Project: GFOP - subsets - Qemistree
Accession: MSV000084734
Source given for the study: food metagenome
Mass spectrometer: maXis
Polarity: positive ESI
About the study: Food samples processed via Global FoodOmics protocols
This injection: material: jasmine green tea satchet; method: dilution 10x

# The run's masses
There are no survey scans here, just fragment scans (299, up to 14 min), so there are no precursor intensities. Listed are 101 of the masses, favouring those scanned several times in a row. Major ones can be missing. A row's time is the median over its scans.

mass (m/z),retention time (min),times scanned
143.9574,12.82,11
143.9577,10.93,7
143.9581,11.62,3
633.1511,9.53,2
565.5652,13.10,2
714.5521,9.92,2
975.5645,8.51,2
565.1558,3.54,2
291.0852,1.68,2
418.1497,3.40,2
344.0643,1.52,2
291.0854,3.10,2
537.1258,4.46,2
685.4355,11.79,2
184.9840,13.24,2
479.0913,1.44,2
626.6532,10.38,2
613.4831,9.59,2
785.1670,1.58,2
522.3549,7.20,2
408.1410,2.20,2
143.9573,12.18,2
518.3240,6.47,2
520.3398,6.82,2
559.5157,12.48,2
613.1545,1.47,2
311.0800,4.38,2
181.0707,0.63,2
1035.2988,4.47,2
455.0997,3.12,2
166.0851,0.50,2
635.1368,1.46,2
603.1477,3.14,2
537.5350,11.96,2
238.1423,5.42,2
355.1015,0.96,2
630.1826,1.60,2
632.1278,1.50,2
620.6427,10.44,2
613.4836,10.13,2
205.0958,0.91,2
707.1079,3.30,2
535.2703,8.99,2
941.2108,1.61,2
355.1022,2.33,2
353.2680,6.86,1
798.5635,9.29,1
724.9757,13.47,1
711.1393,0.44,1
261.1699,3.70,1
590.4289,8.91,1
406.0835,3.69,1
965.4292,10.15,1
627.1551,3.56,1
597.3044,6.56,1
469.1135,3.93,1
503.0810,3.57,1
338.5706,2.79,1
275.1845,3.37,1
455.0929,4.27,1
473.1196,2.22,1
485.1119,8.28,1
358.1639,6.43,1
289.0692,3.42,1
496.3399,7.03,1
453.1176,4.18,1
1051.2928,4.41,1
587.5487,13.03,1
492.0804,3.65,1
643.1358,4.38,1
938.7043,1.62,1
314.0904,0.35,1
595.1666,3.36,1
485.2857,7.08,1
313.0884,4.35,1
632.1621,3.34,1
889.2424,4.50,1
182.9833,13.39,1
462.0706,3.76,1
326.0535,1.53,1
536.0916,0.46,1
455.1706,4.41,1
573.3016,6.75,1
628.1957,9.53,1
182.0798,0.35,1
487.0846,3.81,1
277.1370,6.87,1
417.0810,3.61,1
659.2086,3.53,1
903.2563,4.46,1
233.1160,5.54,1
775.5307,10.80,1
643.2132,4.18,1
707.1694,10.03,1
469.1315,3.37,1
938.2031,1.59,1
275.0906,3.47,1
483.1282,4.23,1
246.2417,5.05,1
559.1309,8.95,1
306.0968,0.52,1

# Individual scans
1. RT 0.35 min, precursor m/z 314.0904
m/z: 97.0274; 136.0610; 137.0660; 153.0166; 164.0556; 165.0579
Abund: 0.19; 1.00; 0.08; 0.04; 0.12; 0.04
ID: Likely 5'-Deoxy-5'-(methylsulfinyl)adenosine, C[S+]([O-])CC1OC(n2cnc3c(N)ncnc32)C(O)C1O (C11H15N5O4S, [M+H]+). Confidence 0.71. Likely class: 5'-deoxyribonucleosides.
Peak formulas, by exact mass: 164.0556 C6H6N5O+ loss of C5H10O3S; 153.0166 C7H5O4+ loss of C4H11N5S; 97.0274 C5H5O2+
Candidates for C11H15N5O4S [M+H]+, with the chance of each: 5'-Deoxy-5'-(methylsulfinyl)adenosine, C[S+]([O-])CC1OC(n2cnc3c(N)ncnc32)C(O)C1O 71%; none of these 29%

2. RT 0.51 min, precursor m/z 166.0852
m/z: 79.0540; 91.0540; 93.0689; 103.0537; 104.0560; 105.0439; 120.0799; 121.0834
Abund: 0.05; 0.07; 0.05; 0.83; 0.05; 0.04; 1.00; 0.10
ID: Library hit: Phenylalanine; C9H11NO2; [M+H]+; NC(Cc1ccccc1)C(=O)O. Class: Organic acids and derivatives > Carboxylic acids and derivatives.
Peak formulas, by exact mass: 120.0799 C8H10N+ phenylalanine immonium; 103.0537 C8H7+ loss of CH5NO2; 93.0689 C7H9+ (piece *Cc1ccccc1); 91.0540 C7H7+ benzyl/tropylium; 79.0540 C6H7+ (piece *c1ccccc1)

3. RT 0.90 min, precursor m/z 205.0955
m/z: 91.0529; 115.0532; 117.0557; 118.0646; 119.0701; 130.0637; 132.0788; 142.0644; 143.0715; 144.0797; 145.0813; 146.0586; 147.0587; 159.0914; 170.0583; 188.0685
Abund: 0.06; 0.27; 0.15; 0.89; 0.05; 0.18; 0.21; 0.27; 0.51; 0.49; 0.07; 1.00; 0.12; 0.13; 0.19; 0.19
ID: [M+H]+ of Tryptophan (C11H12N2O2); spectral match. NC(Cc1c[nH]c2ccccc12)C(=O)O. (Organoheterocyclic compounds / Indoles and derivatives).
Peak formulas, by exact mass: 188.0685 C11H10NO2+ loss of NH3; 170.0583 C11H8NO+ loss of H2O + NH3; 159.0914 C10H11N2+ tryptophan immonium; 146.0586 C9H8NO+ loss of C2H5NO; 144.0797 C10H10N+ loss of CH3NO2; 142.0644 C10H8N+ loss of CH5NO2; 132.0788 C9H10N+ (piece *Cc1c[nH]c2ccccc12); 130.0637 C9H8N+ indolylmethyl (quinolinium); 118.0646 C8H8N+ (piece *c1c[nH]c2ccccc12); 115.0532 C9H7+ loss of C2H6N2O2; 91.0529 C7H7+ loss of C4H6N2O2

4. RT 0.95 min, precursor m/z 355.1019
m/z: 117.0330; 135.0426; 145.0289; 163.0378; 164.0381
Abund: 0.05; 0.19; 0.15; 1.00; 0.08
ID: C16H18O9, seen as [M+H]+. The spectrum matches Chlorogenic Acid, O=C(C=Cc1ccc(O)c(O)c1)OC1CC(O)(C(=O)O)CC(O)C1O (MSI level 2). The spectrum does not separate it from Cryptochlorogenic acid (O=C(C=Cc1ccc(O)c(O)c1)OC1C(O)CC(O)(C(=O)O)CC1O). Compound class: Organic oxygen compounds > Organooxygen compounds.
Peak formulas, by exact mass: 163.0378 C9H7O3+ loss of C7H12O6; 145.0289 C9H5O2+; 135.0426 C8H7O2+; 117.0330 C8H5O+

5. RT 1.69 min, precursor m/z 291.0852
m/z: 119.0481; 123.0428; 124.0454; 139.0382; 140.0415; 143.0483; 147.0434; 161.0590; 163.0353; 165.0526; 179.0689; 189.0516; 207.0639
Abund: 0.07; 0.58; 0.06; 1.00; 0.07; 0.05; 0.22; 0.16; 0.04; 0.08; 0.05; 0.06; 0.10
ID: C15H14O6, seen as [M+H]+. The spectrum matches epicatechin, Oc1cc(O)c2c(c1)OC(c1ccc(O)c(O)c1)C(O)C2 (MSI level 2). The spectrum does not separate it from 3`,4,4`,5,7-Pentahydroxyflavan (Oc1cc(O)c2c(c1)OC(c1ccc(O)c(O)c1)CC2O). Compound class: Phenylpropanoids and polyketides / Flavonoids.
Peak formulas, by exact mass: 207.0639 C11H11O4+ loss of C4H4O2; 189.0516 C11H9O3+ loss of C4H6O3; 179.0689 C10H11O3+ loss of C5H4O3; 165.0526 C9H9O3+ loss of C6H6O3; 161.0590 C10H9O2+ loss of C5H6O4; 147.0434 C9H7O2+ loss of C6H8O4; 143.0483 C10H7O+ loss of C5H8O5; 139.0382 C7H7O3+ loss of C8H8O3; 123.0428 C7H7O2+ loss of C8H8O4; 119.0481 C8H7O+ loss of C7H8O5

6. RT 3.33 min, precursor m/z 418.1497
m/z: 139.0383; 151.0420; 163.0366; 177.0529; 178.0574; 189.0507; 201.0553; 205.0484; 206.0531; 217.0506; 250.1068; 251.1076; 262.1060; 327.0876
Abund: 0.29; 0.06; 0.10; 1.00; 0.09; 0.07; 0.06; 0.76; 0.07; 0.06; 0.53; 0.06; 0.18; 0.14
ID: Putatively N-ethyl-2-pyrrolidinone substituted flavan-3-ols (three hydroxy groups on B-ring) (C21H23NO8, [M+H]+): CCN1C(=O)CCC1c1c(O)cc(O)c2c1OC(c1cc(O)c(O)c(O)c1)C(O)C2. (Flavonoids).
Peak formulas, by exact mass: 250.1068 C13H16NO4+ loss of C8H8O4; 205.0484 C11H9O4+; 177.0529 C10H9O3+; 163.0366 C9H7O3+; 139.0383 C7H7O3+

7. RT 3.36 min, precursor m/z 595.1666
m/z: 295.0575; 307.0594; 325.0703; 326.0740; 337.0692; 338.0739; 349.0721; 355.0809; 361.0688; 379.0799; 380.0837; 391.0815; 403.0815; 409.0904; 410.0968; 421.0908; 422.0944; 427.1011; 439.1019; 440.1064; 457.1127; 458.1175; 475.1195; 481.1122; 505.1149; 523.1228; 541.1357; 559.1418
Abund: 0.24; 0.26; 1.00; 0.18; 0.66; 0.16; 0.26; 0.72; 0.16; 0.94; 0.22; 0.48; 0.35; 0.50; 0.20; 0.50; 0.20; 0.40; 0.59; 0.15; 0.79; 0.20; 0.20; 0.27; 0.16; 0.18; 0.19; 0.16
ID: [M+H]+, C27H30O15, C1(c2c(O)c(C3OC(CO)C(O)C(O)C3O)c3oc(-c4ccc(O)cc4)cc(=O)c3c2O)OC(CO)C(O)C(O)C1O, Vicenin 2 [level 2] Could also be 5,7-dihydroxy-3-(4-hydroxyphenyl)-6,8-bis[3,4,5-trihydroxy-6-(hydroxymethyl)oxan-2-yl]chromen-4-one (O=c1c(-c2ccc(O)cc2)coc2c(C3OC(CO)C(O)C(O)C3O)c(O)c(C3OC(CO)C(O)C(O)C3O)c(O)c12). Belongs to Flavonoids.
Peak formulas, by exact mass: 559.1418 C27H27O13+ loss of 2 H2O; 541.1357 C27H25O12+ loss of 3 H2O; 523.1228 C27H23O11+; 475.1195 C23H23O11+ loss of C4H8O4; 439.1019 C16H23O14+ loss of C11H8O; 421.0908 C16H21O13+ loss of C11H10O2; 409.0904 C15H21O13+ loss of C12H10O2; 403.0815 C16H19O12+ loss of C11H12O3; 391.0815 C15H19O12+; 349.0721 C13H17O11+; 337.0692 C19H13O6+; 325.0703 C18H13O6+; 307.0594 C18H11O5+; 295.0575 C17H11O5+

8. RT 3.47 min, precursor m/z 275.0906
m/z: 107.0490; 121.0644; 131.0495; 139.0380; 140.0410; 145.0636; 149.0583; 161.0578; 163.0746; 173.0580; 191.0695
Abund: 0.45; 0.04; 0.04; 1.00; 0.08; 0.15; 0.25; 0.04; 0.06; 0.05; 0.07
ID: Level 2: Afzelechin | C15H14O5 | [M+H]+ | Oc1ccc(C2Oc3cc(O)cc(O)c3CC2O)cc1. Class: Flavonoids.
Peak formulas, by exact mass: 191.0695 C11H11O3+ loss of C4H4O2; 173.0580 C11H9O2+ loss of C4H6O3; 163.0746 C10H11O2+ loss of C5H4O3; 161.0578 C10H9O2+ loss of C5H6O3; 149.0583 C9H9O2+ loss of C6H6O3; 145.0636 C10H9O+ loss of C5H6O4; 139.0380 C7H7O3+ loss of C8H8O2; 121.0644 C8H9O+ loss of C7H6O4; 107.0490 C7H7O+ hydroxybenzyl

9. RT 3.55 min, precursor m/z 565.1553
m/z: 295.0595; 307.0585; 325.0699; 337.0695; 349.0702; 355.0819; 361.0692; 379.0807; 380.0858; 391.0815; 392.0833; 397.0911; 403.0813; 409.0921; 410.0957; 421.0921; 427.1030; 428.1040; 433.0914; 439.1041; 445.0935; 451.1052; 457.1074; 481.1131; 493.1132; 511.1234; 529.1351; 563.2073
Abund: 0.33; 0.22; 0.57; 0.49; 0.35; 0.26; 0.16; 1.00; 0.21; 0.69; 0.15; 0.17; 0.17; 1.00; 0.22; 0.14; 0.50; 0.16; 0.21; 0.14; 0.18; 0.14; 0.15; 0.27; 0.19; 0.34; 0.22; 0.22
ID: Level 2: Isoschaftoside | C26H28O14 | [M+H]+ | O=c1cc(-c2ccc(O)cc2)oc2c(C3OC(CO)C(O)C(O)C3O)c(O)c(C3OCC(O)C(O)C3O)c(O)c12. (Phenylpropanoids and polyketides > Flavonoids).
Peak formulas, by exact mass: 529.1351 C26H25O12+ loss of 2 H2O; 511.1234 C26H23O11+ loss of 3 H2O; 493.1132 C26H21O10+; 481.1131 C25H21O10+; 451.1052 C17H23O14+ loss of C9H6; 409.0921 C15H21O13+ loss of C11H8O; 391.0815 C15H19O12+ loss of C11H10O2; 379.0807 C14H19O12+ loss of C12H10O2; 349.0702 C13H17O11+; 337.0695 C19H13O6+; 325.0699 C18H13O6+; 307.0585 C18H11O5+; 295.0595 C17H11O5+

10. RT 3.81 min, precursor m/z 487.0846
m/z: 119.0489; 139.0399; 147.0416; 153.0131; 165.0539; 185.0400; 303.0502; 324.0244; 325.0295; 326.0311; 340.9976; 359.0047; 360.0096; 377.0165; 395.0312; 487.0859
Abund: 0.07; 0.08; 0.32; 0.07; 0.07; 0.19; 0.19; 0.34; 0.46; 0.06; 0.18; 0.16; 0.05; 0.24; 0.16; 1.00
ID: Hyperoside, O=c1c(OC2OC(CO)C(O)C(O)C2O)c(-c2ccc(O)c(O)c2)oc2cc(O)cc(O)c12 or a close isomer (C21H20O12, [M+Na]+). Confidence 0.90. Likely class: Flavonoids.
Peak formulas, by exact mass: 487.0859 precursor; 395.0312 C18H12NaO9+ loss of C3H8O3; 325.0295 C15H10NaO7+ loss of C6H10O5; 303.0502 C15H11O7+ loss of C6H9NaO5; 185.0400 C6H10NaO5+; 165.0539 C9H9O3+; 153.0131 C5H6NaO4+; 139.0399 C7H7O3+; 119.0489 C8H7O+
Candidates for C21H20O12 [M+Na]+, with the chance of each: Hyperoside, O=c1c(OC2OC(CO)C(O)C(O)C2O)c(-c2ccc(O)c(O)c2)oc2cc(O)cc(O)c12 39%; Spiraeoside, O=c1c(O)c(-c2ccc(OC3OC(CO)C(O)C(O)C3O)c(O)c2)oc2cc(O)cc(O)c12 4%; none of these 57%

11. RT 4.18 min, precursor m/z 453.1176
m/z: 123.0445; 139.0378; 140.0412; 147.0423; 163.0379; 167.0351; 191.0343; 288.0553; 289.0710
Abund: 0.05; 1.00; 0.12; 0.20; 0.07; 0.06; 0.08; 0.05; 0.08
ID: Tentatively Epigallocatechin 3-O-p-coumarate, O=C(C=Cc1ccc(O)cc1)OC1Cc2c(O)cc(O)cc2OC1c1cc(O)c(O)c(O)c1 or a related isomer (C24H20O9, [M+H]+). Confidence 0.52. Likely class: Flavonoids.
Peak formulas, by exact mass: 289.0710 C15H13O6+ loss of C9H8O3; 191.0343 C10H7O4+; 163.0379 C9H7O3+; 147.0423 C9H7O2+; 139.0378 C7H7O3+; 123.0445 C7H7O2+
Candidates for C24H20O9 [M+H]+, with the chance of each: Epigallocatechin 3-O-p-coumarate, O=C(C=Cc1ccc(O)cc1)OC1Cc2c(O)cc(O)cc2OC1c1cc(O)c(O)c(O)c1 38%; none of these 62%

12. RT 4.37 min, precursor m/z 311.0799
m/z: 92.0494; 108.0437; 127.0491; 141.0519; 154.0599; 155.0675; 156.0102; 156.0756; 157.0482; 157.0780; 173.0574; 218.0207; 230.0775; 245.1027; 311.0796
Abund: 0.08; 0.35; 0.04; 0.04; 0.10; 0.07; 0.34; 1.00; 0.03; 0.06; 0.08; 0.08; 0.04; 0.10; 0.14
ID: Likely Sulfadimethoxine, COc1cc(NS(=O)(=O)c2ccc(N)cc2)nc(OC)n1 (C12H14N4O4S, [M+H]+). Confidence 0.79. Likely class: Benzene and substituted derivatives.
Peak formulas, by exact mass: 311.0796 precursor; 245.1027 C12H13N4O2+ loss of H2O2S; 156.0756 C6H10N3O2+ (piece *Nc1cc(OC)nc(OC)n1); 156.0102 C6H6NO2S+ (piece *S(=O)(=O)c1ccc(N)cc1); 154.0599 C6H8N3O2+ (piece *Nc1cc(OC)nc(OC)n1); 108.0437 C6H6NO+; 92.0494 C6H6N+ (piece *c1ccc(N)cc1)
Candidates for C12H14N4O4S [M+H]+, with the chance of each: Sulfadimethoxine, COc1cc(NS(=O)(=O)c2ccc(N)cc2)nc(OC)n1 79%; sulphamoprine, COc1cc(OC)nc(NS(=O)(=O)c2ccc(N)cc2)n1 9%; Sulfadoxine, COc1ncnc(NS(=O)(=O)c2ccc(N)cc2)c1OC 5%; none of these 7%

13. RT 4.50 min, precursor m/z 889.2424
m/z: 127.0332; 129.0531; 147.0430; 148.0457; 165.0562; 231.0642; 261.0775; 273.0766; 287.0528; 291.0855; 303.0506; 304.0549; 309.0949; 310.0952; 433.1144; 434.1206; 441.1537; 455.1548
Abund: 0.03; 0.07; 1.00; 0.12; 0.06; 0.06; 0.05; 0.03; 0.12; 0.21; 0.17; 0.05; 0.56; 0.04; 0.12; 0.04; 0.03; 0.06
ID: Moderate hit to camelliquercetiside C, CC1OC(OCC2OC(Oc3c(-c4ccc(O)c(O)c4)oc4cc(O)cc(O)c4c3=O)C(OC(=O)C=Cc3ccc(O)cc3)C(OC3OCC(O)C(O)C3O)C2O)C(O)C(O)C1O; C41H44O22 as [M+H]+. The formula is firmer than the structure. (Flavonoids).
Peak formulas, by exact mass: 309.0949 C15H17O7+; 291.0855 C15H15O6+; 287.0528 C15H11O6+; 261.0775 C7H17O10+; 231.0642 C13H11O4+; 147.0430 C9H7O2+; 129.0531 C6H9O3+

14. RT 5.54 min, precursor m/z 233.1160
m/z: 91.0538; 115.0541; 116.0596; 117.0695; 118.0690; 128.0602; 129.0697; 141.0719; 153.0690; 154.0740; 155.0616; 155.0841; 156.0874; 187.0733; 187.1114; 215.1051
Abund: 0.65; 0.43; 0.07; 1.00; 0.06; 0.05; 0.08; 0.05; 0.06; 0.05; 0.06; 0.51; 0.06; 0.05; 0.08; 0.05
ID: Putatively Dihydrokavain (C14H16O3, [M+H]+): COC1=CC(=O)OC(CCc2ccccc2)C1. Class: Kavalactones.
Peak formulas, by exact mass: 215.1051 C14H15O2+ loss of H2O; 187.1114 C13H15O+ loss of CH2O2; 187.0733 C12H11O2+ loss of C2H6O; 155.0841 C12H11+ loss of C2H6O3; 153.0690 C12H9+; 129.0697 C10H9+ loss of C4H8O3; 117.0695 C9H9+ loss of C5H8O3; 115.0541 C9H7+ loss of C5H10O3; 91.0538 C7H7+ benzyl/tropylium

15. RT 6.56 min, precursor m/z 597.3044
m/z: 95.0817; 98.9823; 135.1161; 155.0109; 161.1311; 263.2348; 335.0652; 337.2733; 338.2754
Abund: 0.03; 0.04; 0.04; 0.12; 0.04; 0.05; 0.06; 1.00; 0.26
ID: Tentatively the lipid LPI 18:2 (C27H49O12P, [M+H]+). Confidence 0.66.
Peak formulas, by exact mass: 337.2733 C21H37O3+; 263.2348 C18H31O+; 98.9823 H4O4P+

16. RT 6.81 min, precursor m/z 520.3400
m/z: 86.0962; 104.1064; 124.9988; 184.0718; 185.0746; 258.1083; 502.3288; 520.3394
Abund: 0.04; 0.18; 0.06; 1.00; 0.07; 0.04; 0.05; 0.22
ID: Fragments are those of a lysophosphatidylcholine. Mass fits LPC 18:2, C26H50NO7P, as [M+H]+.
Peak formulas, by exact mass: 520.3394 precursor; 502.3288 C26H49NO6P+ loss of H2O; 184.0718 C5H15NO4P+; 124.9988 C2H6O4P+; 104.1064 C5H14NO+

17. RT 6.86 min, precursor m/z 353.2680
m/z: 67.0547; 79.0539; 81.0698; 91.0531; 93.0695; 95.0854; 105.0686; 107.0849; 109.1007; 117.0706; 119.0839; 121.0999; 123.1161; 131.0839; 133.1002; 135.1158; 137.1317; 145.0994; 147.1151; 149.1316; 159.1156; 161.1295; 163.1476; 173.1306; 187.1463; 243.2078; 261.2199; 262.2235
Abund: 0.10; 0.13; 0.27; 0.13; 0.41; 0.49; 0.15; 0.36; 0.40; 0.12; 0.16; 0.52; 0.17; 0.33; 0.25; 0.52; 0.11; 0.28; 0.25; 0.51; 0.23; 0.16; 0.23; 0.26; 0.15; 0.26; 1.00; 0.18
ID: Likely the lipid MG 18:3 (C21H36O4, [M+H]+). Confidence 0.82.
Peak formulas, by exact mass: 261.2199 C18H29O+ loss of C3H8O3; 243.2078 C18H27+; 187.1463 C14H19+; 173.1306 C13H17+; 163.1476 C12H19+ loss of C9H18O4; 159.1156 C12H15+; 149.1316 C11H17+; 147.1151 C11H15+; 145.0994 C11H13+; 137.1317 C10H17+; 135.1158 C10H15+; 133.1002 C10H13+; 131.0839 C10H11+; 123.1161 C9H15+; 121.0999 C9H13+; 119.0839 C9H11+; 117.0706 C9H9+; 109.1007 C8H13+; 107.0849 C8H11+; 105.0686 C8H9+; 95.0854 C7H11+; 93.0695 C7H9+; 91.0531 C7H7+; 81.0698 C6H9+; 79.0539 C6H7+; 67.0547 C5H7+

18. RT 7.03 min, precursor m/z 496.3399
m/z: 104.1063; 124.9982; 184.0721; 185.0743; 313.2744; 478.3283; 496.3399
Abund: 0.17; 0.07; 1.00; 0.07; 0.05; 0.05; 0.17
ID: Fragments are those of a lysophosphatidylcholine. Mass fits LPC 16:0, C24H50NO7P, as [M+H]+.
Peak formulas, by exact mass: 496.3399 precursor; 478.3283 C24H49NO6P+ loss of H2O; 184.0721 C5H15NO4P+; 124.9982 C2H6O4P+; 104.1063 C5H14NO+

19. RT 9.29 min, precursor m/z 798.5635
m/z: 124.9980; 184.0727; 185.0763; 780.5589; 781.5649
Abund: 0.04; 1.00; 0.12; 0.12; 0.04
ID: [M+H]+ of PC 36:4;O, C44H80NO9P. Confidence 0.93.

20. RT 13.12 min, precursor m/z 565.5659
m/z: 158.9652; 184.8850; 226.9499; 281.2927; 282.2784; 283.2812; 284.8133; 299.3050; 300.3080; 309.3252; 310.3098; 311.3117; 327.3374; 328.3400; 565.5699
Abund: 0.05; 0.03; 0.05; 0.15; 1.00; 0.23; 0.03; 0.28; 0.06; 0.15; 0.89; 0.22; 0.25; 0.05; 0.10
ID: [M+H]+ of C36H72N2O2; probably N-[2-(hexadecanoylamino)ethyl]octadecanamide, CCCCCCCCCCCCCCCCCC(=O)NCCNC(=O)CCCCCCCCCCCCCCC or a near isomer. Confidence 0.73. Likely class: Fatty Acyls.
Peak formulas, by exact mass: 327.3374 C20H43N2O+; 310.3098 C20H40NO+; 309.3252 C20H41N2+; 299.3050 C18H39N2O+; 282.2784 C18H36NO+; 281.2927 C18H37N2+

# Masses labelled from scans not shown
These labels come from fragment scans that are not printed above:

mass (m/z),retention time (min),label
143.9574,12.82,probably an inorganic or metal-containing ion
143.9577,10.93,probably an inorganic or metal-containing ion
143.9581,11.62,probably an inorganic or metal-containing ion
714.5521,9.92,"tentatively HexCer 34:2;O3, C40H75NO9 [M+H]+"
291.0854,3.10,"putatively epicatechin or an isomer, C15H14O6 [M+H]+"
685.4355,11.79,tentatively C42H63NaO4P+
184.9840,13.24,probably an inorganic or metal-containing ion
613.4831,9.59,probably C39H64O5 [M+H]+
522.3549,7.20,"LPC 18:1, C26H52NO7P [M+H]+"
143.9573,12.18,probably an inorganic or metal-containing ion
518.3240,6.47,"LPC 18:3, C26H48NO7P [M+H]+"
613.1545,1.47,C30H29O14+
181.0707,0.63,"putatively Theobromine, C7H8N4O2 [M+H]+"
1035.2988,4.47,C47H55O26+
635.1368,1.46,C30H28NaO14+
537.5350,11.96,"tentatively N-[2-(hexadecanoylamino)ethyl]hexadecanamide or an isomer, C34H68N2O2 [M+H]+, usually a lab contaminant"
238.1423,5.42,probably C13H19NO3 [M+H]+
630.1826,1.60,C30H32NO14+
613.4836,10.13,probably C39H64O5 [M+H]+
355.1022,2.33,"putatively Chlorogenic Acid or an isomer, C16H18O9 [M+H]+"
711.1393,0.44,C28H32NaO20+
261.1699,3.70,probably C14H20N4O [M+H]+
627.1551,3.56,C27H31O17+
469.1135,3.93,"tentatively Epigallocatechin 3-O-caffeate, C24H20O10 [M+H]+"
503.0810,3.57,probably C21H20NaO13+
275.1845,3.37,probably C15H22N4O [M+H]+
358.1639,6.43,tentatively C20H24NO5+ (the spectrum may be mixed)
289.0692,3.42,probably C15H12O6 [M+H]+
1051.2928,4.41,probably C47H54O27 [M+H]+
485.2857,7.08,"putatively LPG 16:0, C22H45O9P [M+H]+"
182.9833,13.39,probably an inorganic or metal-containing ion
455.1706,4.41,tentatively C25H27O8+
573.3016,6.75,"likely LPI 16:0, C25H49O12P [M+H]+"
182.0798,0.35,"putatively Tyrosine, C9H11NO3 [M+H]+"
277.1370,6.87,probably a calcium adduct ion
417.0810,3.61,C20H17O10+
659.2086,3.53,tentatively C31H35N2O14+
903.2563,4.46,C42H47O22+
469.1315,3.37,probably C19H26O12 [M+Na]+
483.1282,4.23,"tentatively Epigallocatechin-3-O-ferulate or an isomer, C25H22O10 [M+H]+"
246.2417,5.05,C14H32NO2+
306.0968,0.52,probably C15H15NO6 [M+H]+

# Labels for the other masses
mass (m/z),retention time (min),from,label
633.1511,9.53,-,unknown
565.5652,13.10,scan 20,"likely N-[2-(hexadecanoylamino)ethyl]octadecanamide or an isomer, C36H72N2O2 [M+H]+, usually a lab contaminant"
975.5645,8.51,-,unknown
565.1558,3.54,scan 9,"putatively Isoschaftoside, C26H28O14 [M+H]+"
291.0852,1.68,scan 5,"putatively epicatechin or an isomer, C15H14O6 [M+H]+"
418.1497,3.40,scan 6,"putatively N-ethyl-2-pyrrolidinone substituted flavan-3-ols (three hydroxy groups on B-ring), C21H23NO8 [M+H]+"
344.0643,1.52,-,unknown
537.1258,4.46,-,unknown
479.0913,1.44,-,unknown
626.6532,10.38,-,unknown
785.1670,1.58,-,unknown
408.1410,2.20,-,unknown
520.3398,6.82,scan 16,"LPC 18:2, C26H50NO7P [M+H]+"
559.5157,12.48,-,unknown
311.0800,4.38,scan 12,"likely Sulfadimethoxine, C12H14N4O4S [M+H]+, often an added standard"
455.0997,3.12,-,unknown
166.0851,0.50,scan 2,"putatively Phenylalanine, C9H11NO2 [M+H]+"
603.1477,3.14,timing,probably [2M+Na]+ of the molecule that gives 291.0854 (putatively epicatechin or an isomer)
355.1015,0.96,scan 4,"putatively Chlorogenic Acid or an isomer, C16H18O9 [M+H]+"
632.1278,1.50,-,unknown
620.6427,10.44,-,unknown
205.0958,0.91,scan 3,"putatively Tryptophan, C11H12N2O2 [M+H]+"
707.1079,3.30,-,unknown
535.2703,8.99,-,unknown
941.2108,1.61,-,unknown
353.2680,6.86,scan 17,"likely MG 18:3, C21H36O4 [M+H]+"
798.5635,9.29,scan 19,"PC 36:4;O, C44H80NO9P [M+H]+"
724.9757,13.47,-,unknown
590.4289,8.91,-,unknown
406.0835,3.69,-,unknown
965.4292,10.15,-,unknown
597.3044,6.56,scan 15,"tentatively LPI 18:2, C27H49O12P [M+H]+"
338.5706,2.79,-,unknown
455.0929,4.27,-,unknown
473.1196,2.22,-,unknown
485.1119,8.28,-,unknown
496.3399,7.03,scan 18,"LPC 16:0, C24H50NO7P [M+H]+"
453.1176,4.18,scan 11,"tentatively Epigallocatechin 3-O-p-coumarate or an isomer, C24H20O9 [M+H]+"
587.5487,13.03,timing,"probably [M+Na]+ of the molecule that gives 565.5652 (likely N-[2-(hexadecanoylamino)ethyl]octadecanamide or an isomer), usually a lab contaminant"
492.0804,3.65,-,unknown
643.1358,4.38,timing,"probably [2M+Na]+ of the molecule that gives 311.0800 (likely Sulfadimethoxine), often an added standard"
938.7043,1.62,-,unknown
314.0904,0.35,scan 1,"likely 5'-Deoxy-5'-(methylsulfinyl)adenosine, C11H15N5O4S [M+H]+"
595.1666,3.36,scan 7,"putatively Vicenin 2 or an isomer, C27H30O15 [M+H]+"
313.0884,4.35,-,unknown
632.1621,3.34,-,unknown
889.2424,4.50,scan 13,"tentatively camelliquercetiside C or an isomer, C41H44O22 [M+H]+"
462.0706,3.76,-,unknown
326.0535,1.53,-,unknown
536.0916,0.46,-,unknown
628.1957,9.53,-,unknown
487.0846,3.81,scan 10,"Hyperoside or an isomer, C21H20O12 [M+Na]+"
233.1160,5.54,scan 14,"putatively Dihydrokavain, C14H16O3 [M+H]+"
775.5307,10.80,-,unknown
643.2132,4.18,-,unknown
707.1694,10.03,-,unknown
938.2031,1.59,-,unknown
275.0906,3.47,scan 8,"putatively Afzelechin, C15H14O5 [M+H]+"
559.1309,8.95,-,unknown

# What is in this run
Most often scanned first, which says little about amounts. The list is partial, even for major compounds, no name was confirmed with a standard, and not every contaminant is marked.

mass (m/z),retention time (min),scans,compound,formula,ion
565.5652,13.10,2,"likely N-[2-(hexadecanoylamino)ethyl]octadecanamide or an isomer, usually a lab contaminant",C36H72N2O2,[M+H]+
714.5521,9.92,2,tentatively HexCer 34:2;O3,C40H75NO9,[M+H]+
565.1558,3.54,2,putatively Isoschaftoside,C26H28O14,[M+H]+
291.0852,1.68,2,putatively epicatechin or an isomer,C15H14O6,[M+H]+
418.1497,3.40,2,putatively N-ethyl-2-pyrrolidinone substituted flavan-3-ols (three hydroxy groups on B-ring),C21H23NO8,[M+H]+
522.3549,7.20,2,LPC 18:1,C26H52NO7P,[M+H]+
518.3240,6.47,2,LPC 18:3,C26H48NO7P,[M+H]+
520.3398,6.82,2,LPC 18:2,C26H50NO7P,[M+H]+
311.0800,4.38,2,"likely Sulfadimethoxine, often an added standard",C12H14N4O4S,[M+H]+
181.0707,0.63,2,putatively Theobromine,C7H8N4O2,[M+H]+
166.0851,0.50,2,putatively Phenylalanine,C9H11NO2,[M+H]+
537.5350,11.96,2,"tentatively N-[2-(hexadecanoylamino)ethyl]hexadecanamide or an isomer, usually a lab contaminant",C34H68N2O2,[M+H]+
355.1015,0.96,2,putatively Chlorogenic Acid or an isomer,C16H18O9,[M+H]+
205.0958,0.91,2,putatively Tryptophan,C11H12N2O2,[M+H]+
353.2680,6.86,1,likely MG 18:3,C21H36O4,[M+H]+
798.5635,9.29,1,PC 36:4;O,C44H80NO9P,[M+H]+
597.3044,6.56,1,tentatively LPI 18:2,C27H49O12P,[M+H]+
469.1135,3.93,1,tentatively Epigallocatechin 3-O-caffeate,C24H20O10,[M+H]+
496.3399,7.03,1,LPC 16:0,C24H50NO7P,[M+H]+
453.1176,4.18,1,tentatively Epigallocatechin 3-O-p-coumarate or an isomer,C24H20O9,[M+H]+
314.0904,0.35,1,likely 5'-Deoxy-5'-(methylsulfinyl)adenosine,C11H15N5O4S,[M+H]+
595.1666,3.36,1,putatively Vicenin 2 or an isomer,C27H30O15,[M+H]+
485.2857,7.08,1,putatively LPG 16:0,C22H45O9P,[M+H]+
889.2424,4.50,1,tentatively camelliquercetiside C or an isomer,C41H44O22,[M+H]+
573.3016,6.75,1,likely LPI 16:0,C25H49O12P,[M+H]+
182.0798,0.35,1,putatively Tyrosine,C9H11NO3,[M+H]+
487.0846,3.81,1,Hyperoside or an isomer,C21H20O12,[M+Na]+
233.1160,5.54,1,putatively Dihydrokavain,C14H16O3,[M+H]+
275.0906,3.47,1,putatively Afzelechin,C15H14O5,[M+H]+
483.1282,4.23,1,tentatively Epigallocatechin-3-O-ferulate or an isomer,C25H22O10,[M+H]+